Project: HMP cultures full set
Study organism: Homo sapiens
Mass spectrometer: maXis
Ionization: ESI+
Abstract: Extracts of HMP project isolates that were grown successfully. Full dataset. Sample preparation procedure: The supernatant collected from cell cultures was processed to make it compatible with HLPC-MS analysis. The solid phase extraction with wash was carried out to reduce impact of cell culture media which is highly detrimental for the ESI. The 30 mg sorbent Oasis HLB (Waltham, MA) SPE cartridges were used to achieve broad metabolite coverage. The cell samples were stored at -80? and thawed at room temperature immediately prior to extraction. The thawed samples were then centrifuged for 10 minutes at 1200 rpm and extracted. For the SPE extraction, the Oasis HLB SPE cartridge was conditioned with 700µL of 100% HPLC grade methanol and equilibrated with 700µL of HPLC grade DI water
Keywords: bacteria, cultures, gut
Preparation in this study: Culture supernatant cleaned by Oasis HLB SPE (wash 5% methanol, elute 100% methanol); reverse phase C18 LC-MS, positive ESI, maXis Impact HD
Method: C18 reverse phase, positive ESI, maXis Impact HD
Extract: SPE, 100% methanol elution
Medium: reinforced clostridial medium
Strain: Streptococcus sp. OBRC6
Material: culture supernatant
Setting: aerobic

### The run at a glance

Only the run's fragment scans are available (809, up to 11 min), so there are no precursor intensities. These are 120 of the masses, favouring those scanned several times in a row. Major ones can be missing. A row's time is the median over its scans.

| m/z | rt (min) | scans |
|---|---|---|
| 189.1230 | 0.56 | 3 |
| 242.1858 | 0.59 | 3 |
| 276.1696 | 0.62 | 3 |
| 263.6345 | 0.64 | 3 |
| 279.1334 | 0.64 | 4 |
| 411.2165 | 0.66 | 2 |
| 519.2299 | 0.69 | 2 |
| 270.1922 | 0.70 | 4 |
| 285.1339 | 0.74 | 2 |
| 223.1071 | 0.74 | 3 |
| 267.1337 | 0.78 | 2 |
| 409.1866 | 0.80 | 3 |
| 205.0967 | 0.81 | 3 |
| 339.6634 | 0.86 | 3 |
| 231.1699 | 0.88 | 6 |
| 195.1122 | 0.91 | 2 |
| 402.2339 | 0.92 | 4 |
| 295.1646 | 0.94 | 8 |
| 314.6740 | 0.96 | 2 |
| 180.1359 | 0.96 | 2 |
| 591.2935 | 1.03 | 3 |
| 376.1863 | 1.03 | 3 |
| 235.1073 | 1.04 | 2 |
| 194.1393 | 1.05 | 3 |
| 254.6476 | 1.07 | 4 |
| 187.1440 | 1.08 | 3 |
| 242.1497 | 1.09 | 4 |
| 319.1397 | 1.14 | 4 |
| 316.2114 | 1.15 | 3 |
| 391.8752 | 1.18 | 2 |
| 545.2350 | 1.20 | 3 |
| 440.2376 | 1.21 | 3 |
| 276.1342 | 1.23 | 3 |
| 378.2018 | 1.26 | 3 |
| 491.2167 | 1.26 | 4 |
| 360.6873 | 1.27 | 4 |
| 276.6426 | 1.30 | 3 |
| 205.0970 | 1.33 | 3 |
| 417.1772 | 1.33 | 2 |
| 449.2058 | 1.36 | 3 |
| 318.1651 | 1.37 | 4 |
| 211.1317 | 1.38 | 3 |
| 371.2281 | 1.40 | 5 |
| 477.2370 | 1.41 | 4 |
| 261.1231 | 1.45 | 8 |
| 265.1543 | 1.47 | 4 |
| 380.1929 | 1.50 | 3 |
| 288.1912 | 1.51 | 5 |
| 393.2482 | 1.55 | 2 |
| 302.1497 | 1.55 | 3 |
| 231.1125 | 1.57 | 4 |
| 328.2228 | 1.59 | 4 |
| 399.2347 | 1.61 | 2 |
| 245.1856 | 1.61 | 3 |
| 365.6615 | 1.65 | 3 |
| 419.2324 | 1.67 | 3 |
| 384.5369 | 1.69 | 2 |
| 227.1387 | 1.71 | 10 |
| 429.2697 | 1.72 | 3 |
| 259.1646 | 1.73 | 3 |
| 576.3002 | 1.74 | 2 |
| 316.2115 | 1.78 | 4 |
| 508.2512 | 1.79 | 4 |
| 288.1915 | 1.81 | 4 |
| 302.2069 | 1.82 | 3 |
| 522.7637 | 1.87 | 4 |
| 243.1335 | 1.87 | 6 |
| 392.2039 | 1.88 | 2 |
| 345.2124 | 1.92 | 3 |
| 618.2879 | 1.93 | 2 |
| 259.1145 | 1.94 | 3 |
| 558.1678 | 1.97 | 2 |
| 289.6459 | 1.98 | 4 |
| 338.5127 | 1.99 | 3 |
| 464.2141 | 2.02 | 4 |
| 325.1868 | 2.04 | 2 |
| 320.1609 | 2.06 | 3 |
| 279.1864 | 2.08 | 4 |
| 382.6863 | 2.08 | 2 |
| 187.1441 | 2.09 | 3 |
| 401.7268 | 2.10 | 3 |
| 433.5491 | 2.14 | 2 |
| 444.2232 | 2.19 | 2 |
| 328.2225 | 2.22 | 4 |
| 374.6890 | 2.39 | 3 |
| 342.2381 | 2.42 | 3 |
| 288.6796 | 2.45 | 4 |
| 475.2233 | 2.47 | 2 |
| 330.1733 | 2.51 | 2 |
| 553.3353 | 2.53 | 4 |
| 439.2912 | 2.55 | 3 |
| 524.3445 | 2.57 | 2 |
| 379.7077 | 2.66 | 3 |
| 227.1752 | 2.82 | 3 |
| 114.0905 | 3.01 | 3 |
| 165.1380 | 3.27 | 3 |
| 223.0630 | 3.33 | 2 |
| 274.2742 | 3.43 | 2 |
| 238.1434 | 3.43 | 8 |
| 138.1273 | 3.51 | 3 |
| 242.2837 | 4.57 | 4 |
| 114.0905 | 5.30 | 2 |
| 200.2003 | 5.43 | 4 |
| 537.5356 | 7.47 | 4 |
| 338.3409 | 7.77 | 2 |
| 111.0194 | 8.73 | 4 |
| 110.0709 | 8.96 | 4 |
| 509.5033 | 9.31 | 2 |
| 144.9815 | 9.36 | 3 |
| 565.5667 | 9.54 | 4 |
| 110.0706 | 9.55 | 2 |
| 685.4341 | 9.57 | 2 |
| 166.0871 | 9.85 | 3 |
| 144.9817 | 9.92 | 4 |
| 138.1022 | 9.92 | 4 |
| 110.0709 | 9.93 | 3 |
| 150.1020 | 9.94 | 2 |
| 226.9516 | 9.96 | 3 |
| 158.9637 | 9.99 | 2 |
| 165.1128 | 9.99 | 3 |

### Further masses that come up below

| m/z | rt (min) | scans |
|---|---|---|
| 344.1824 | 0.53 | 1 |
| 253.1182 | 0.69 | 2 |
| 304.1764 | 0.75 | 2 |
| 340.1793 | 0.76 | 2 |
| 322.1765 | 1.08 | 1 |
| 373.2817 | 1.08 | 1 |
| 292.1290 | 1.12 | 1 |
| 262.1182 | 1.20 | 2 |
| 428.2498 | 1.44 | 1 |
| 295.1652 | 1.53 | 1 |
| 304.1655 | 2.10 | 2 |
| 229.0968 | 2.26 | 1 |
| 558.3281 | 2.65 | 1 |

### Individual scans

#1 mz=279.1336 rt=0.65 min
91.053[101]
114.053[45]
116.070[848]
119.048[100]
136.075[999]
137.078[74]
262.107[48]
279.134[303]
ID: [M+H]+ of tyrosyl-proline (C14H18N2O4); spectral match. C(=O)(C(N)Cc1ccc(O)cc1)N1CCCC1C(=O)O.
Peak assignments: 91.053 C7H7+ benzyl/tropylium | 114.053 C5H8NO2+ | 116.070 C5H10NO2+ | 119.048 C8H7O+ | 136.075 C8H10NO+ tyrosine immonium | 262.107 C14H16NO4+ | 279.134 precursor

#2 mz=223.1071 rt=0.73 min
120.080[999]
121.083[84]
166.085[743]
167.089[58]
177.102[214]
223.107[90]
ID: Neutral formula C11H14N2O3 ([M+H]+); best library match Glycyl-L-phenylalanine, SMILES C(=O)(O)C(Cc1ccccc1)NC(=O)CN.
Peak assignments: 166.085 C9H12NO2+ | 177.102 C10H13N2O+ | 223.107 precursor

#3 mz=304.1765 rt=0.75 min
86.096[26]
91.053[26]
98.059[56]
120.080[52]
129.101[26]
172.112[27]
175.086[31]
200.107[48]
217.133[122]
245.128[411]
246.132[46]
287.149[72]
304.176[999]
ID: Likely N=C(N)NCCCC1NC(=O)C(Cc2ccccc2)NC1=O or a close isomer (C15H21N5O2, [M+H]+).
Peak assignments: 86.096 C5H12N+ | 91.053 C7H7+ | 98.059 C5H8NO+ | 172.112 C12H14N+ | 175.086 C10H11N2O+ | 200.107 C13H14NO+ | 217.133 C13H17N2O+ | 245.128 C14H17N2O2+ | 287.149 C15H19N4O2+ | 304.176 precursor

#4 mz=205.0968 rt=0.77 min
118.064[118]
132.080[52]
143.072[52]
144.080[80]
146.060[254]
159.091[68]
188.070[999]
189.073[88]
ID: [M+H]+, C11H12N2O2, c1[nH]c2ccccc2c1CC(N)C(=O)O, Tryptophan [level 2] Could also be O=C(O)CNCc1c[nH]c2ccccc12.
Peak assignments: 118.064 C8H8N+ | 132.080 C9H10N+ | 144.080 C10H10N+ | 146.060 C9H8NO+ | 159.091 C10H11N2+ | 188.070 C11H10NO2+

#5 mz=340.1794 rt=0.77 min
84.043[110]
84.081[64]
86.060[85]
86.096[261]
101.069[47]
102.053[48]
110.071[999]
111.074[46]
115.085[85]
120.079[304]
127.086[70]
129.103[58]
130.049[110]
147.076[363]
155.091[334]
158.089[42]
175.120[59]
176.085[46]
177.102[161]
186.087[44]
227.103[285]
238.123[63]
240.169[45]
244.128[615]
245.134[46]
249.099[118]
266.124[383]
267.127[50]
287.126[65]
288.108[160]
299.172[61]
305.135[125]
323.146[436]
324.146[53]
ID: Tentatively Alogliptin, Cn1c(=O)cc(N2CCCC(N)C2)n(Cc2ccccc2C#N)c1=O or a related isomer (C18H21N5O2, [M+H]+). This scan alone may not settle the call.
Structure candidates for C18H21N5O2 [M+H]+, most likely first: Alogliptin, Cn1c(=O)cc(N2CCCC(N)C2)n(Cc2ccccc2C#N)c1=O 0.33 | not listed 0.67
Peak assignments: 84.043 C4H6NO+ | 84.081 C5H10N+ | 86.060 C4H8NO+ | 86.096 C5H12N+ | 101.069 C4H9N2O+ | 110.071 C5H8N3+ | 115.085 C5H11N2O+ | 127.086 C6H11N2O+ | 155.091 C6H11N4O+ | 177.102 C10H13N2O+ | 227.103 C13H13N3O+• | 287.126 C18H15N4+ | 323.146 C18H19N4O2+ | 324.146 C17H18N5O2+

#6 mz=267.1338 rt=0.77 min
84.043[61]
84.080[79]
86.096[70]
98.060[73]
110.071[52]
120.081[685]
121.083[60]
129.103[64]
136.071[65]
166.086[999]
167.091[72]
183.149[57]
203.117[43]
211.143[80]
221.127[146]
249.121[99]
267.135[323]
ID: Likely H-Thr-Phe-OH, CC(O)C(N)C(=O)NC(Cc1ccccc1)C(=O)O or a close isomer (C13H18N2O4, [M+H]+). Class: Carboxylic acids and derivatives.
Peak assignments: 84.043 C4H6NO+ | 84.080 C5H10N+ | 86.096 C5H12N+ | 98.060 C5H8NO+ | 166.086 C9H12NO2+ | 183.149 C10H19N2O+ | 203.117 C12H15N2O+ | 211.143 C11H19N2O2+ | 221.127 C12H17N2O2+ | 249.121 C13H17N2O3+ | 267.135 precursor

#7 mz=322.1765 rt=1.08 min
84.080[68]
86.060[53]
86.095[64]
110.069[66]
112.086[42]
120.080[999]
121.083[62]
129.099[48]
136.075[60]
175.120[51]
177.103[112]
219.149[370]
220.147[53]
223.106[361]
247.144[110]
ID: Likely Val-Phe-Gly, CC(C)C(N)C(=O)NC(Cc1ccccc1)C(=O)NCC(=O)O or a close isomer (C16H23N3O4, [M+H]+).
Peak assignments: 84.080 C5H10N+ | 86.060 C4H8NO+ | 86.095 C5H12N+ | 110.069 C5H8N3+ | 112.086 C5H10N3+ | 136.075 C8H10NO+ | 219.149 C13H19N2O+ | 223.106 C11H15N2O3+ | 247.144 C14H19N2O2+

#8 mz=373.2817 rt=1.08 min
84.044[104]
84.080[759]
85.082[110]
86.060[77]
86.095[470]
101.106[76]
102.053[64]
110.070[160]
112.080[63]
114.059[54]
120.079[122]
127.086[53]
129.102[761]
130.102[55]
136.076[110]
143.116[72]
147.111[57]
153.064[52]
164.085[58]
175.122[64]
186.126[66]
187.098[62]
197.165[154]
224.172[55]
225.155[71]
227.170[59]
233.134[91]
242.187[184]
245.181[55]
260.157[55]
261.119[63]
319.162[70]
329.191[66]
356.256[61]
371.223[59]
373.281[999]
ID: Tentatively Lys-Leu-Leu, CC(C)CC(NC(=O)C(CC(C)C)NC(=O)C(N)CCCCN)C(=O)O or a related isomer (C18H36N4O4, [M+H]+).
Structure candidates for C18H36N4O4 [M+H]+, most likely first: Lys-Ile-Leu, CCC(C)C(NC(=O)C(N)CCCCN)C(=O)NC(CC(C)C)C(=O)O 0.07 | Lys-Leu-Leu, CC(C)CC(NC(=O)C(CC(C)C)NC(=O)C(N)CCCCN)C(=O)O 0.07 | Lys-Ile-Ile, CCC(C)C(NC(=O)C(NC(=O)C(N)CCCCN)C(C)CC)C(=O)O 0.04 | Lys-Leu-Ile, CCC(C)C(NC(=O)C(CC(C)C)NC(=O)C(N)CCCCN)C(=O)O 0.04 | not listed 0.78
Peak assignments: 84.044 C4H6NO+ | 84.080 C5H10N+ | 86.060 C4H8NO+ | 86.095 C5H12N+ | 101.106 C5H13N2+ | 102.053 C4H8NO2+ | 110.070 C5H8N3+ | 127.086 C6H11N2O+ | 136.076 C8H10NO+ | 143.116 C7H15N2O+ | 147.111 C6H15N2O2+ | 175.122 C11H15N2+ | 186.126 C13H16N+ | 197.165 C11H21N2O+ | 225.155 C7H21N4O4+ | 242.187 C17H24N+ | 373.281 precursor

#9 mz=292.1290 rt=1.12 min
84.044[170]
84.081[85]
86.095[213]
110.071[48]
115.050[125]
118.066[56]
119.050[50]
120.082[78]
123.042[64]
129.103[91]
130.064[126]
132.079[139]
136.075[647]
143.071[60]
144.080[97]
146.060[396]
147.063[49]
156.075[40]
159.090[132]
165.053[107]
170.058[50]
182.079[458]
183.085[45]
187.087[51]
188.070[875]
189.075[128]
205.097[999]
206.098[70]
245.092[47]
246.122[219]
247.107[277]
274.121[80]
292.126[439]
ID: Likely NC(CO)C(=O)NC(Cc1c[nH]c2ccccc12)C(=O)O or a close isomer (C14H17N3O4, [M+H]+).
Peak assignments: 84.044 C4H6NO+ | 84.081 C5H10N+ | 86.095 C5H12N+ | 110.071 C5H8N3+ | 115.050 C4H7N2O2+ | 130.064 C9H8N+ | 132.079 C9H10N+ | 136.075 C8H10NO+ | 144.080 C10H10N+ | 146.060 C9H8NO+ | 156.075 C6H10N3O2+ | 159.090 C10H11N2+ | 165.053 C9H9O3+ | 182.079 C9H12NO3+ | 188.070 C11H10NO2+ | 205.097 C11H13N2O2+ | 245.092 C13H13N2O3+ | 246.122 C13H16N3O2+ | 247.107 C13H15N2O3+ | 292.126 precursor

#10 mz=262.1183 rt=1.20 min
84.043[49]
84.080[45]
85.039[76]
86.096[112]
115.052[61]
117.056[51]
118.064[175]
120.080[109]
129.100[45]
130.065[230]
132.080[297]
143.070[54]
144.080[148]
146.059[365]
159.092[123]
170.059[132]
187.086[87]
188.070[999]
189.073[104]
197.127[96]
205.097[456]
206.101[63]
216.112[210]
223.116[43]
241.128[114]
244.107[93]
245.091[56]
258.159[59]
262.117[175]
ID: Tentatively Glycyl-tryptophan, NCC(=O)NC(Cc1c[nH]c2ccccc12)C(=O)O or a related isomer (C13H15N3O3, [M+H]+). Class: Carboxylic acids and derivatives.
Peak assignments: 84.043 C4H6NO+ | 84.080 C5H10N+ | 85.039 C3H5N2O+ | 86.096 C5H12N+ | 115.052 C9H7+ | 118.064 C8H8N+ | 130.065 C9H8N+ | 132.080 C9H10N+ | 143.070 C7H11O3+ | 144.080 C10H10N+ | 146.059 C9H8NO+ | 170.059 C11H8NO+ | 187.086 C11H11N2O+ | 188.070 C11H10NO2+ | 205.097 C11H13N2O2+ | 216.112 C12H14N3O+ | 244.107 C13H14N3O2+ | 245.091 C13H13N2O3+ | 262.117 precursor

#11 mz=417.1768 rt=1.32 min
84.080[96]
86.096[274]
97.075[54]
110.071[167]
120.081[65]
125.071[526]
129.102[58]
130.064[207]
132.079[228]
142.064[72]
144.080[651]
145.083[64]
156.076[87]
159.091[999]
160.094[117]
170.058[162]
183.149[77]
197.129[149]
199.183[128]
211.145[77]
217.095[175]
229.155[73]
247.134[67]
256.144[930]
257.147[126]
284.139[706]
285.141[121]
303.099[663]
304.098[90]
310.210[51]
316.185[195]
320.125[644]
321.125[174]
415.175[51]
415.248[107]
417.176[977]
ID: Likely O=C(O)CC(NC(=O)C(Cc1c[nH]c2ccccc12)NC(=O)C1CCCN1)C(=O)O or a close isomer (C20H24N4O6, [M+H]+).
Peak assignments: 84.080 C5H10N+ | 86.096 C5H12N+ | 97.075 C5H9N2+ | 110.071 C5H8N3+ | 125.071 C6H9N2O+ | 130.064 C9H8N+ | 132.079 C9H10N+ | 142.064 C10H8N+ | 144.080 C10H10N+ | 156.076 C6H10N3O2+ | 159.091 C10H11N2+ | 170.058 C11H8NO+ | 183.149 C10H19N2O+ | 217.095 C12H13N2O2+ | 303.099 C18H13N3O2+• | 316.185 C17H24N4O2+• | 417.176 precursor

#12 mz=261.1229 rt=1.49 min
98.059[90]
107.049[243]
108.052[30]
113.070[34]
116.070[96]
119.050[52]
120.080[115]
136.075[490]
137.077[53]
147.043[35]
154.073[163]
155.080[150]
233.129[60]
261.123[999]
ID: C14H16N2O3, [M+H]+: cyclo(tyrosyl-prolyl) or an isomer (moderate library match). N12CCCC1C(O)=NC(Cc1ccc(O)cc1)C2=O.
Peak assignments: 98.059 C5H8NO+ | 107.049 C7H7O+ | 113.070 C5H9N2O+ | 136.075 C8H10NO+ | 147.043 C9H7O2+ | 154.073 C7H10N2O2+• | 155.080 C7H11N2O2+ | 261.123 precursor

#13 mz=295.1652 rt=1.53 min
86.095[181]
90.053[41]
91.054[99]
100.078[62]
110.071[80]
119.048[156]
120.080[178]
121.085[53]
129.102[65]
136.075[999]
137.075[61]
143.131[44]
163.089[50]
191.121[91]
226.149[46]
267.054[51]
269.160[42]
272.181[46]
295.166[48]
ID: Likely H-Tyr-Leu-OH, CC(C)CC(NC(=O)C(N)Cc1ccc(O)cc1)C(=O)O or a close isomer (C15H22N2O4, [M+H]+).
Structure candidates for C15H22N2O4 [M+H]+, most likely first: H-Tyr-Leu-OH, CC(C)CC(NC(=O)C(N)Cc1ccc(O)cc1)C(=O)O 0.07 | H-Tyr-Ile-OH, CCC(C)C(NC(=O)C(N)Cc1ccc(O)cc1)C(=O)O 0.03 | not listed 0.90
Peak assignments: 86.095 C5H12N+ | 91.054 C7H7+ | 119.048 C8H7O+ | 136.075 C8H10NO+ | 295.166 precursor

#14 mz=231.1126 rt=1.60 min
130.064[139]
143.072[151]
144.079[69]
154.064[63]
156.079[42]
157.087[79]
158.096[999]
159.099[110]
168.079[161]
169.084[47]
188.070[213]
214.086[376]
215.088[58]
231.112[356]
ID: Tetrahydroharman-3-carboxylic acid, C13H14N2O2, [M+H]+, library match (level 2). SMILES CC1NC(C(=O)O)Cc2c1[nH]c1ccccc21.
Peak assignments: 130.064 C9H8N+ indolylmethyl (quinolinium) | 143.072 C10H9N+• | 144.079 C10H10N+ | 154.064 C11H8N+ | 156.079 C11H10N+ | 158.096 C11H12N+ | 168.079 C12H10N+ | 188.070 C11H10NO2+ | 214.086 C13H12NO2+ | 231.112 precursor

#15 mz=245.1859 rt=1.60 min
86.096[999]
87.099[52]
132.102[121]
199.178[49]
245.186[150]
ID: Likely H-Ile-Leu-OH, CCC(C)C(N)C(=O)NC(CC(C)C)C(=O)O or a close isomer (C12H24N2O3, [M+H]+).
Peak assignments: 86.096 C5H12N+ | 199.178 C11H23N2O+ | 245.186 precursor

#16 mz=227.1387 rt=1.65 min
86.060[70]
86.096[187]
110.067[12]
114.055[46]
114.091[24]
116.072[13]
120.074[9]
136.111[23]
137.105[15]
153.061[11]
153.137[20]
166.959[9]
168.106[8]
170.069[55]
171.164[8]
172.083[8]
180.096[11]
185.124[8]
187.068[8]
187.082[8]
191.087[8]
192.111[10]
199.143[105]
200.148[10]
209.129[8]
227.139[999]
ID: Tentative: cyclo(L-Leu-L-4-Hyp) (C11H18N2O3, [M+H]+), CC(C)CC1NC(=O)C2CC(O)CN2C1=O, or a close isomer.
Peak assignments: 86.060 C4H8NO+ | 86.096 C5H12N+ | 114.055 C5H8NO2+ | 114.091 C6H12NO+ | 136.111 C9H14N+ | 153.137 C9H17N2+ | 199.143 C10H19N2O2+ | 227.139 precursor

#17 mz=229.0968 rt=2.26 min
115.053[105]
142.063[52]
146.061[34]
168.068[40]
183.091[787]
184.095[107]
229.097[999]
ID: Likely CC1=NC(C(=O)O)Cc2c1[nH]c1ccccc21 (C13H12N2O2, [M+H]+).
Structure candidates for C13H12N2O2 [M+H]+, most likely first: CC1=NC(C(=O)O)Cc2c1[nH]c1ccccc21 0.71 | not listed 0.29
Peak assignments: 115.053 C9H7+ | 142.063 C10H8N+ | 183.091 C12H11N2+ | 229.097 precursor

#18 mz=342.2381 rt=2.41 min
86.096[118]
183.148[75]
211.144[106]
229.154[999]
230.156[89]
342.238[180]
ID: Putatively diprotin A (C17H31N3O4, [M+H]+): O=C(O)C(NC(=O)C1CCCN1C(=O)C(N)C(C)CC)C(C)CC Stereochemistry is not determined.
Peak assignments: 86.096 C5H12N+ | 183.148 C10H19N2O+ | 211.144 C11H19N2O2+ | 229.154 C11H21N2O3+ | 342.238 precursor

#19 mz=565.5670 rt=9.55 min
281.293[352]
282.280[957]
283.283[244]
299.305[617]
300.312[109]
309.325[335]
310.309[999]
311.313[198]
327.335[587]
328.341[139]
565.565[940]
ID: Likely N-[2-(hexadecanoylamino)ethyl]octadecanamide, CCCCCCCCCCCCCCCCCC(=O)NCCNC(=O)CCCCCCCCCCCCCCC or a close isomer (C36H72N2O2, [M+H]+).
Peak assignments: 281.293 C18H37N2+ | 299.305 C18H39N2O+ | 309.325 C20H41N2+ | 310.309 C20H40NO+ | 327.335 C20H43N2O+ | 565.565 precursor

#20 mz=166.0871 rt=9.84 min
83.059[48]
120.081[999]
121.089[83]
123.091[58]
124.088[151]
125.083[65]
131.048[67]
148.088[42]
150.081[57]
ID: Likely Phenylalanine, NC(Cc1ccccc1)C(=O)O (C9H11NO2, [M+H]+).
Structure candidates for C9H11NO2 [M+H]+, most likely first: Phenylalanine, NC(Cc1ccccc1)C(=O)O 0.87 | not listed 0.13
Peak assignments: 131.048 C9H7O+

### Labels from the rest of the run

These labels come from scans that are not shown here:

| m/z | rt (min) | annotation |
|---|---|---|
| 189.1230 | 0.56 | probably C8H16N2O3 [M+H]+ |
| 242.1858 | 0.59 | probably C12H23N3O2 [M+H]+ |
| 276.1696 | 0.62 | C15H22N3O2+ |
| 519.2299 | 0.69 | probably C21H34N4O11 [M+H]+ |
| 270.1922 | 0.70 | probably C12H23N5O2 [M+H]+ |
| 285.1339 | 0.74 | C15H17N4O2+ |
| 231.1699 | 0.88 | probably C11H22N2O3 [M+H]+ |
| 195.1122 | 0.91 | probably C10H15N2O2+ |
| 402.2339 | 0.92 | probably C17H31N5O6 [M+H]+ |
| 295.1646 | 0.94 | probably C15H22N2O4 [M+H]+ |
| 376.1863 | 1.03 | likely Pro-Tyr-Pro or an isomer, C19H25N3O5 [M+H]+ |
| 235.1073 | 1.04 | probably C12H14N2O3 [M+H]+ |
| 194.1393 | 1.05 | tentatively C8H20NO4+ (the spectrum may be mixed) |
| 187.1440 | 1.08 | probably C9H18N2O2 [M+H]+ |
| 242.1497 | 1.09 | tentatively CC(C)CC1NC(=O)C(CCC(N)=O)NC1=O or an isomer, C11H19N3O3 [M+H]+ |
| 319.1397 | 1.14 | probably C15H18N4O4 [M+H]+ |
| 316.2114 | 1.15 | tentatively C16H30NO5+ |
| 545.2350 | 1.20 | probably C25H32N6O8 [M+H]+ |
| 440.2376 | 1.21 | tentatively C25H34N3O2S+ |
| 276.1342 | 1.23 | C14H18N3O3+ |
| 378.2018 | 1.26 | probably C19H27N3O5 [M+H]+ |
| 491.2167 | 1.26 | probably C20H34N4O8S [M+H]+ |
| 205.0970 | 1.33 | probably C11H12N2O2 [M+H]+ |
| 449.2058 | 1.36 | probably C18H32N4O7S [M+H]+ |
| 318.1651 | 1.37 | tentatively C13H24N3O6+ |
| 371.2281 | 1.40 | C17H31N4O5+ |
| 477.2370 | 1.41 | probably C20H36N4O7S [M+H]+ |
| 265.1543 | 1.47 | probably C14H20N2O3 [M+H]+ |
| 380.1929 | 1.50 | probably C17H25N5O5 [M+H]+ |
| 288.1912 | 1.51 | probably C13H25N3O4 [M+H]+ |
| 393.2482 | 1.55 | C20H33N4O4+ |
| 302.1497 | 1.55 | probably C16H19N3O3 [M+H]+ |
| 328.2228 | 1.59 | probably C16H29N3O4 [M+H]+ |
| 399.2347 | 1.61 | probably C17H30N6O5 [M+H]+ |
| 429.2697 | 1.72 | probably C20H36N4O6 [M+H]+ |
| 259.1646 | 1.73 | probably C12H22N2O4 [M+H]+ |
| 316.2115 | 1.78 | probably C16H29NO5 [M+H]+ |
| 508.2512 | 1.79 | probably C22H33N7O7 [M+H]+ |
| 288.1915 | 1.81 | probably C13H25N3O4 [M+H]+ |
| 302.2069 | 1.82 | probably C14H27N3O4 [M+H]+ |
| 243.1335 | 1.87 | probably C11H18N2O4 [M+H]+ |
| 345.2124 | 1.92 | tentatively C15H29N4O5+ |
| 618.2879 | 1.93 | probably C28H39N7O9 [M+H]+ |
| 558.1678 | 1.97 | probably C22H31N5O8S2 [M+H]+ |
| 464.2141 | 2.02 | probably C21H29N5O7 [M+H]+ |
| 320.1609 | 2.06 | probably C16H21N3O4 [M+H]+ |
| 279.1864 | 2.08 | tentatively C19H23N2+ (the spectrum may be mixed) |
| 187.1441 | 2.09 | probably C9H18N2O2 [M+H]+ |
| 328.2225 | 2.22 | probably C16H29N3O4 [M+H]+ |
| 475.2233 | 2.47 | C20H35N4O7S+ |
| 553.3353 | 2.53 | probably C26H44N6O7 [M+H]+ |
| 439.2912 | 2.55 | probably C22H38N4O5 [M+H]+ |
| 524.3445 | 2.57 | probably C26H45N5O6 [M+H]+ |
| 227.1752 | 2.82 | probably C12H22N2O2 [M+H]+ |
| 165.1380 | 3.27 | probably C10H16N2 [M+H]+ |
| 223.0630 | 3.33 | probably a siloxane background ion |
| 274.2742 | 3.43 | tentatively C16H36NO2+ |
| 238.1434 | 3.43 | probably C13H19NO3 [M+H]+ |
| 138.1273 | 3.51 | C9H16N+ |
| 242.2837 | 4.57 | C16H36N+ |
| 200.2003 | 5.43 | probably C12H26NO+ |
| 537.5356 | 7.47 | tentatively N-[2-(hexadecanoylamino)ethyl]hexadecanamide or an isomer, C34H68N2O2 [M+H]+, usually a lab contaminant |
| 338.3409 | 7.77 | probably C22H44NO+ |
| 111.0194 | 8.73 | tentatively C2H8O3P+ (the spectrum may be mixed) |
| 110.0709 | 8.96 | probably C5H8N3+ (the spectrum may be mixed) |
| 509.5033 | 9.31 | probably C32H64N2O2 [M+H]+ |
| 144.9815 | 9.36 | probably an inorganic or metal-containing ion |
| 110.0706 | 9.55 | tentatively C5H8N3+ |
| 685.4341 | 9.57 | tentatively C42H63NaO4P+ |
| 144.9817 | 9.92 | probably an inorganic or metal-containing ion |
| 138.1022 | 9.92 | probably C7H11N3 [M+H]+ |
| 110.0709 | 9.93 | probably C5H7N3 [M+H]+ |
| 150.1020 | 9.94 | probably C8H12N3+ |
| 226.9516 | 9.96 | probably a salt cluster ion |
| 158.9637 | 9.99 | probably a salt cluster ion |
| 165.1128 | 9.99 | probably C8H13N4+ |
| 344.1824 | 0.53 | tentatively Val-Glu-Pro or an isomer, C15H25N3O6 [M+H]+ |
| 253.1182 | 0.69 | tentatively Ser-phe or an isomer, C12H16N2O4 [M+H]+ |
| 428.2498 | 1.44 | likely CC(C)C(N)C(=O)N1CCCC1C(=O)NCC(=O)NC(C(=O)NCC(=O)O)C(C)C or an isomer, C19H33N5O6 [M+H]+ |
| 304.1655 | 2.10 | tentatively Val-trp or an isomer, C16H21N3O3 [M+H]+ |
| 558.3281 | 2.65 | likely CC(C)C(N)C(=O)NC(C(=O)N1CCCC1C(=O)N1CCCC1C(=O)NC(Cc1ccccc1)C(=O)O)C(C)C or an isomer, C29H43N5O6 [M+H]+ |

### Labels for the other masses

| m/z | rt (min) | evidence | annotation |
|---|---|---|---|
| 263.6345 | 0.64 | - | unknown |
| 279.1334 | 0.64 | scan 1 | putatively tyrosyl-proline, C14H18N2O4 [M+H]+ |
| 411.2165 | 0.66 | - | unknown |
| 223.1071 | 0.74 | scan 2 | putatively Glycyl-L-phenylalanine, C11H14N2O3 [M+H]+ |
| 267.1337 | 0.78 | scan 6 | likely H-Thr-Phe-OH or an isomer, C13H18N2O4 [M+H]+ |
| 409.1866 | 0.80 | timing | probably [2M+H]+ of the molecule that gives 205.0967 (putatively Tryptophan or an isomer) |
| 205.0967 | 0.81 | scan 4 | putatively Tryptophan or an isomer, C11H12N2O2 [M+H]+ |
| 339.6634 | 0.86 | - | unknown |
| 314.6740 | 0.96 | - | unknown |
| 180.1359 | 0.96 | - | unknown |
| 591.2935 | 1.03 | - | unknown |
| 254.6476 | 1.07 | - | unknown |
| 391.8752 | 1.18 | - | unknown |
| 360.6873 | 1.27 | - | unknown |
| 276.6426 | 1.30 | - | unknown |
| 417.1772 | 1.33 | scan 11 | likely O=C(O)CC(NC(=O)C(Cc1c[nH]c2ccccc12)NC(=O)C1CCCN1)C(=O)O or an isomer, C20H24N4O6 [M+H]+ |
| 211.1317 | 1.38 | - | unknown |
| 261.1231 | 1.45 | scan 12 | tentatively cyclo(tyrosyl-prolyl) or an isomer, C14H16N2O3 [M+H]+ |
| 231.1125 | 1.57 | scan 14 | putatively Tetrahydroharman-3-carboxylic acid, C13H14N2O2 [M+H]+ |
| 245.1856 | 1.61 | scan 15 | likely H-Ile-Leu-OH or an isomer, C12H24N2O3 [M+H]+ |
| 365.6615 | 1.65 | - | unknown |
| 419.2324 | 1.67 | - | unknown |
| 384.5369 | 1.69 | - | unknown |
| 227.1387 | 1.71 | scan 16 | tentatively cyclo(L-Leu-L-4-Hyp) or an isomer, C11H18N2O3 [M+H]+ |
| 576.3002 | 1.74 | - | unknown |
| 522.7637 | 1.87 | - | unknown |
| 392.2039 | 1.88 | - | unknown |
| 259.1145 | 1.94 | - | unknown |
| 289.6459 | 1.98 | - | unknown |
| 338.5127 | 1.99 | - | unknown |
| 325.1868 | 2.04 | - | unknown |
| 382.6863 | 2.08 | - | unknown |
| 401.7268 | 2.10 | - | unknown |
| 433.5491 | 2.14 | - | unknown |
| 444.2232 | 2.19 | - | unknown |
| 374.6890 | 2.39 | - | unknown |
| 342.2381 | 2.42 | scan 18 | putatively diprotin A or an isomer, C17H31N3O4 [M+H]+ |
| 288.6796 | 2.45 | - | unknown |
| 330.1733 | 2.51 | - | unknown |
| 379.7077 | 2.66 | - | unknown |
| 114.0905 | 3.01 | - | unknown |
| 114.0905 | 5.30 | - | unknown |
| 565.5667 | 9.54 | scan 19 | likely N-[2-(hexadecanoylamino)ethyl]octadecanamide or an isomer, C36H72N2O2 [M+H]+, usually a lab contaminant |
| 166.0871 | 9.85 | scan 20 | likely Phenylalanine, C9H11NO2 [M+H]+ |
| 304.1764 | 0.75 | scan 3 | likely N=C(N)NCCCC1NC(=O)C(Cc2ccccc2)NC1=O or an isomer, C15H21N5O2 [M+H]+ |
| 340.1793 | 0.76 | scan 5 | tentatively Alogliptin or an isomer, C18H21N5O2 [M+H]+ |
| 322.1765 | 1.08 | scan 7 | likely Val-Phe-Gly or an isomer, C16H23N3O4 [M+H]+ |
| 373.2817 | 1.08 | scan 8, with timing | tentatively Lys-Leu-Leu or an isomer, C18H36N4O4 [M+H]+, though it may just be [2M+H]+ of the molecule that gives 187.1440 (C9H18N2O2) |
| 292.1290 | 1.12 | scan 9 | likely NC(CO)C(=O)NC(Cc1c[nH]c2ccccc12)C(=O)O or an isomer, C14H17N3O4 [M+H]+ |
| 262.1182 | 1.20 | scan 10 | tentatively Glycyl-tryptophan or an isomer, C13H15N3O3 [M+H]+ |
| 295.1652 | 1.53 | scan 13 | likely H-Tyr-Leu-OH or an isomer, C15H22N2O4 [M+H]+ |
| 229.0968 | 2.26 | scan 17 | likely CC1=NC(C(=O)O)Cc2c1[nH]c1ccccc21, C13H12N2O2 [M+H]+ |

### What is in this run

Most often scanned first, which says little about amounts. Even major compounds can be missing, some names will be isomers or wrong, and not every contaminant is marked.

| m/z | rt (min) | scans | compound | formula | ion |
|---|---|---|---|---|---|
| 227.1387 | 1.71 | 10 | tentatively cyclo(L-Leu-L-4-Hyp) or an isomer | C11H18N2O3 | [M+H]+ |
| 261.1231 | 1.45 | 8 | tentatively cyclo(tyrosyl-prolyl) or an isomer | C14H16N2O3 | [M+H]+ |
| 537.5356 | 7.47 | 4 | tentatively N-[2-(hexadecanoylamino)ethyl]hexadecanamide or an isomer, usually a lab contaminant | C34H68N2O2 | [M+H]+ |
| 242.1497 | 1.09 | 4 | tentatively CC(C)CC1NC(=O)C(CCC(N)=O)NC1=O or an isomer | C11H19N3O3 | [M+H]+ |
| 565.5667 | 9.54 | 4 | likely N-[2-(hexadecanoylamino)ethyl]octadecanamide or an isomer, usually a lab contaminant | C36H72N2O2 | [M+H]+ |
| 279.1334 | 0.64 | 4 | putatively tyrosyl-proline | C14H18N2O4 | [M+H]+ |
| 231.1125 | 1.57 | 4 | putatively Tetrahydroharman-3-carboxylic acid | C13H14N2O2 | [M+H]+ |
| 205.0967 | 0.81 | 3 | putatively Tryptophan or an isomer | C11H12N2O2 | [M+H]+ |
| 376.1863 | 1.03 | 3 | likely Pro-Tyr-Pro or an isomer | C19H25N3O5 | [M+H]+ |
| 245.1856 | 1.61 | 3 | likely H-Ile-Leu-OH or an isomer | C12H24N2O3 | [M+H]+ |
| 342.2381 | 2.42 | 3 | putatively diprotin A or an isomer | C17H31N3O4 | [M+H]+ |
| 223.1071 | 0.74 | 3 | putatively Glycyl-L-phenylalanine | C11H14N2O3 | [M+H]+ |
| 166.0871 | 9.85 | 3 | likely Phenylalanine | C9H11NO2 | [M+H]+ |
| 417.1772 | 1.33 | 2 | likely O=C(O)CC(NC(=O)C(Cc1c[nH]c2ccccc12)NC(=O)C1CCCN1)C(=O)O or an isomer | C20H24N4O6 | [M+H]+ |
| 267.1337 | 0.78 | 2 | likely H-Thr-Phe-OH or an isomer | C13H18N2O4 | [M+H]+ |
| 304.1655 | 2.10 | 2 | tentatively Val-trp or an isomer | C16H21N3O3 | [M+H]+ |
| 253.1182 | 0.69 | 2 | tentatively Ser-phe or an isomer | C12H16N2O4 | [M+H]+ |
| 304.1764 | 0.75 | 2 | likely N=C(N)NCCCC1NC(=O)C(Cc2ccccc2)NC1=O or an isomer | C15H21N5O2 | [M+H]+ |
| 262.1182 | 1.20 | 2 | tentatively Glycyl-tryptophan or an isomer | C13H15N3O3 | [M+H]+ |
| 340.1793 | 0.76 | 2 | tentatively Alogliptin or an isomer | C18H21N5O2 | [M+H]+ |
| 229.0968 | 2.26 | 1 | likely CC1=NC(C(=O)O)Cc2c1[nH]c1ccccc21 | C13H12N2O2 | [M+H]+ |
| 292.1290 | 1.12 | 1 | likely NC(CO)C(=O)NC(Cc1c[nH]c2ccccc12)C(=O)O or an isomer | C14H17N3O4 | [M+H]+ |
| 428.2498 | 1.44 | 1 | likely CC(C)C(N)C(=O)N1CCCC1C(=O)NCC(=O)NC(C(=O)NCC(=O)O)C(C)C or an isomer | C19H33N5O6 | [M+H]+ |
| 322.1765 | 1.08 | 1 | likely Val-Phe-Gly or an isomer | C16H23N3O4 | [M+H]+ |
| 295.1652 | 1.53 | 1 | likely H-Tyr-Leu-OH or an isomer | C15H22N2O4 | [M+H]+ |
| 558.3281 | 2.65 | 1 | likely CC(C)C(N)C(=O)NC(C(=O)N1CCCC1C(=O)N1CCCC1C(=O)NC(Cc1ccccc1)C(=O)O)C(C)C or an isomer | C29H43N5O6 | [M+H]+ |
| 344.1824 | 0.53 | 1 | tentatively Val-Glu-Pro or an isomer | C15H25N3O6 | [M+H]+ |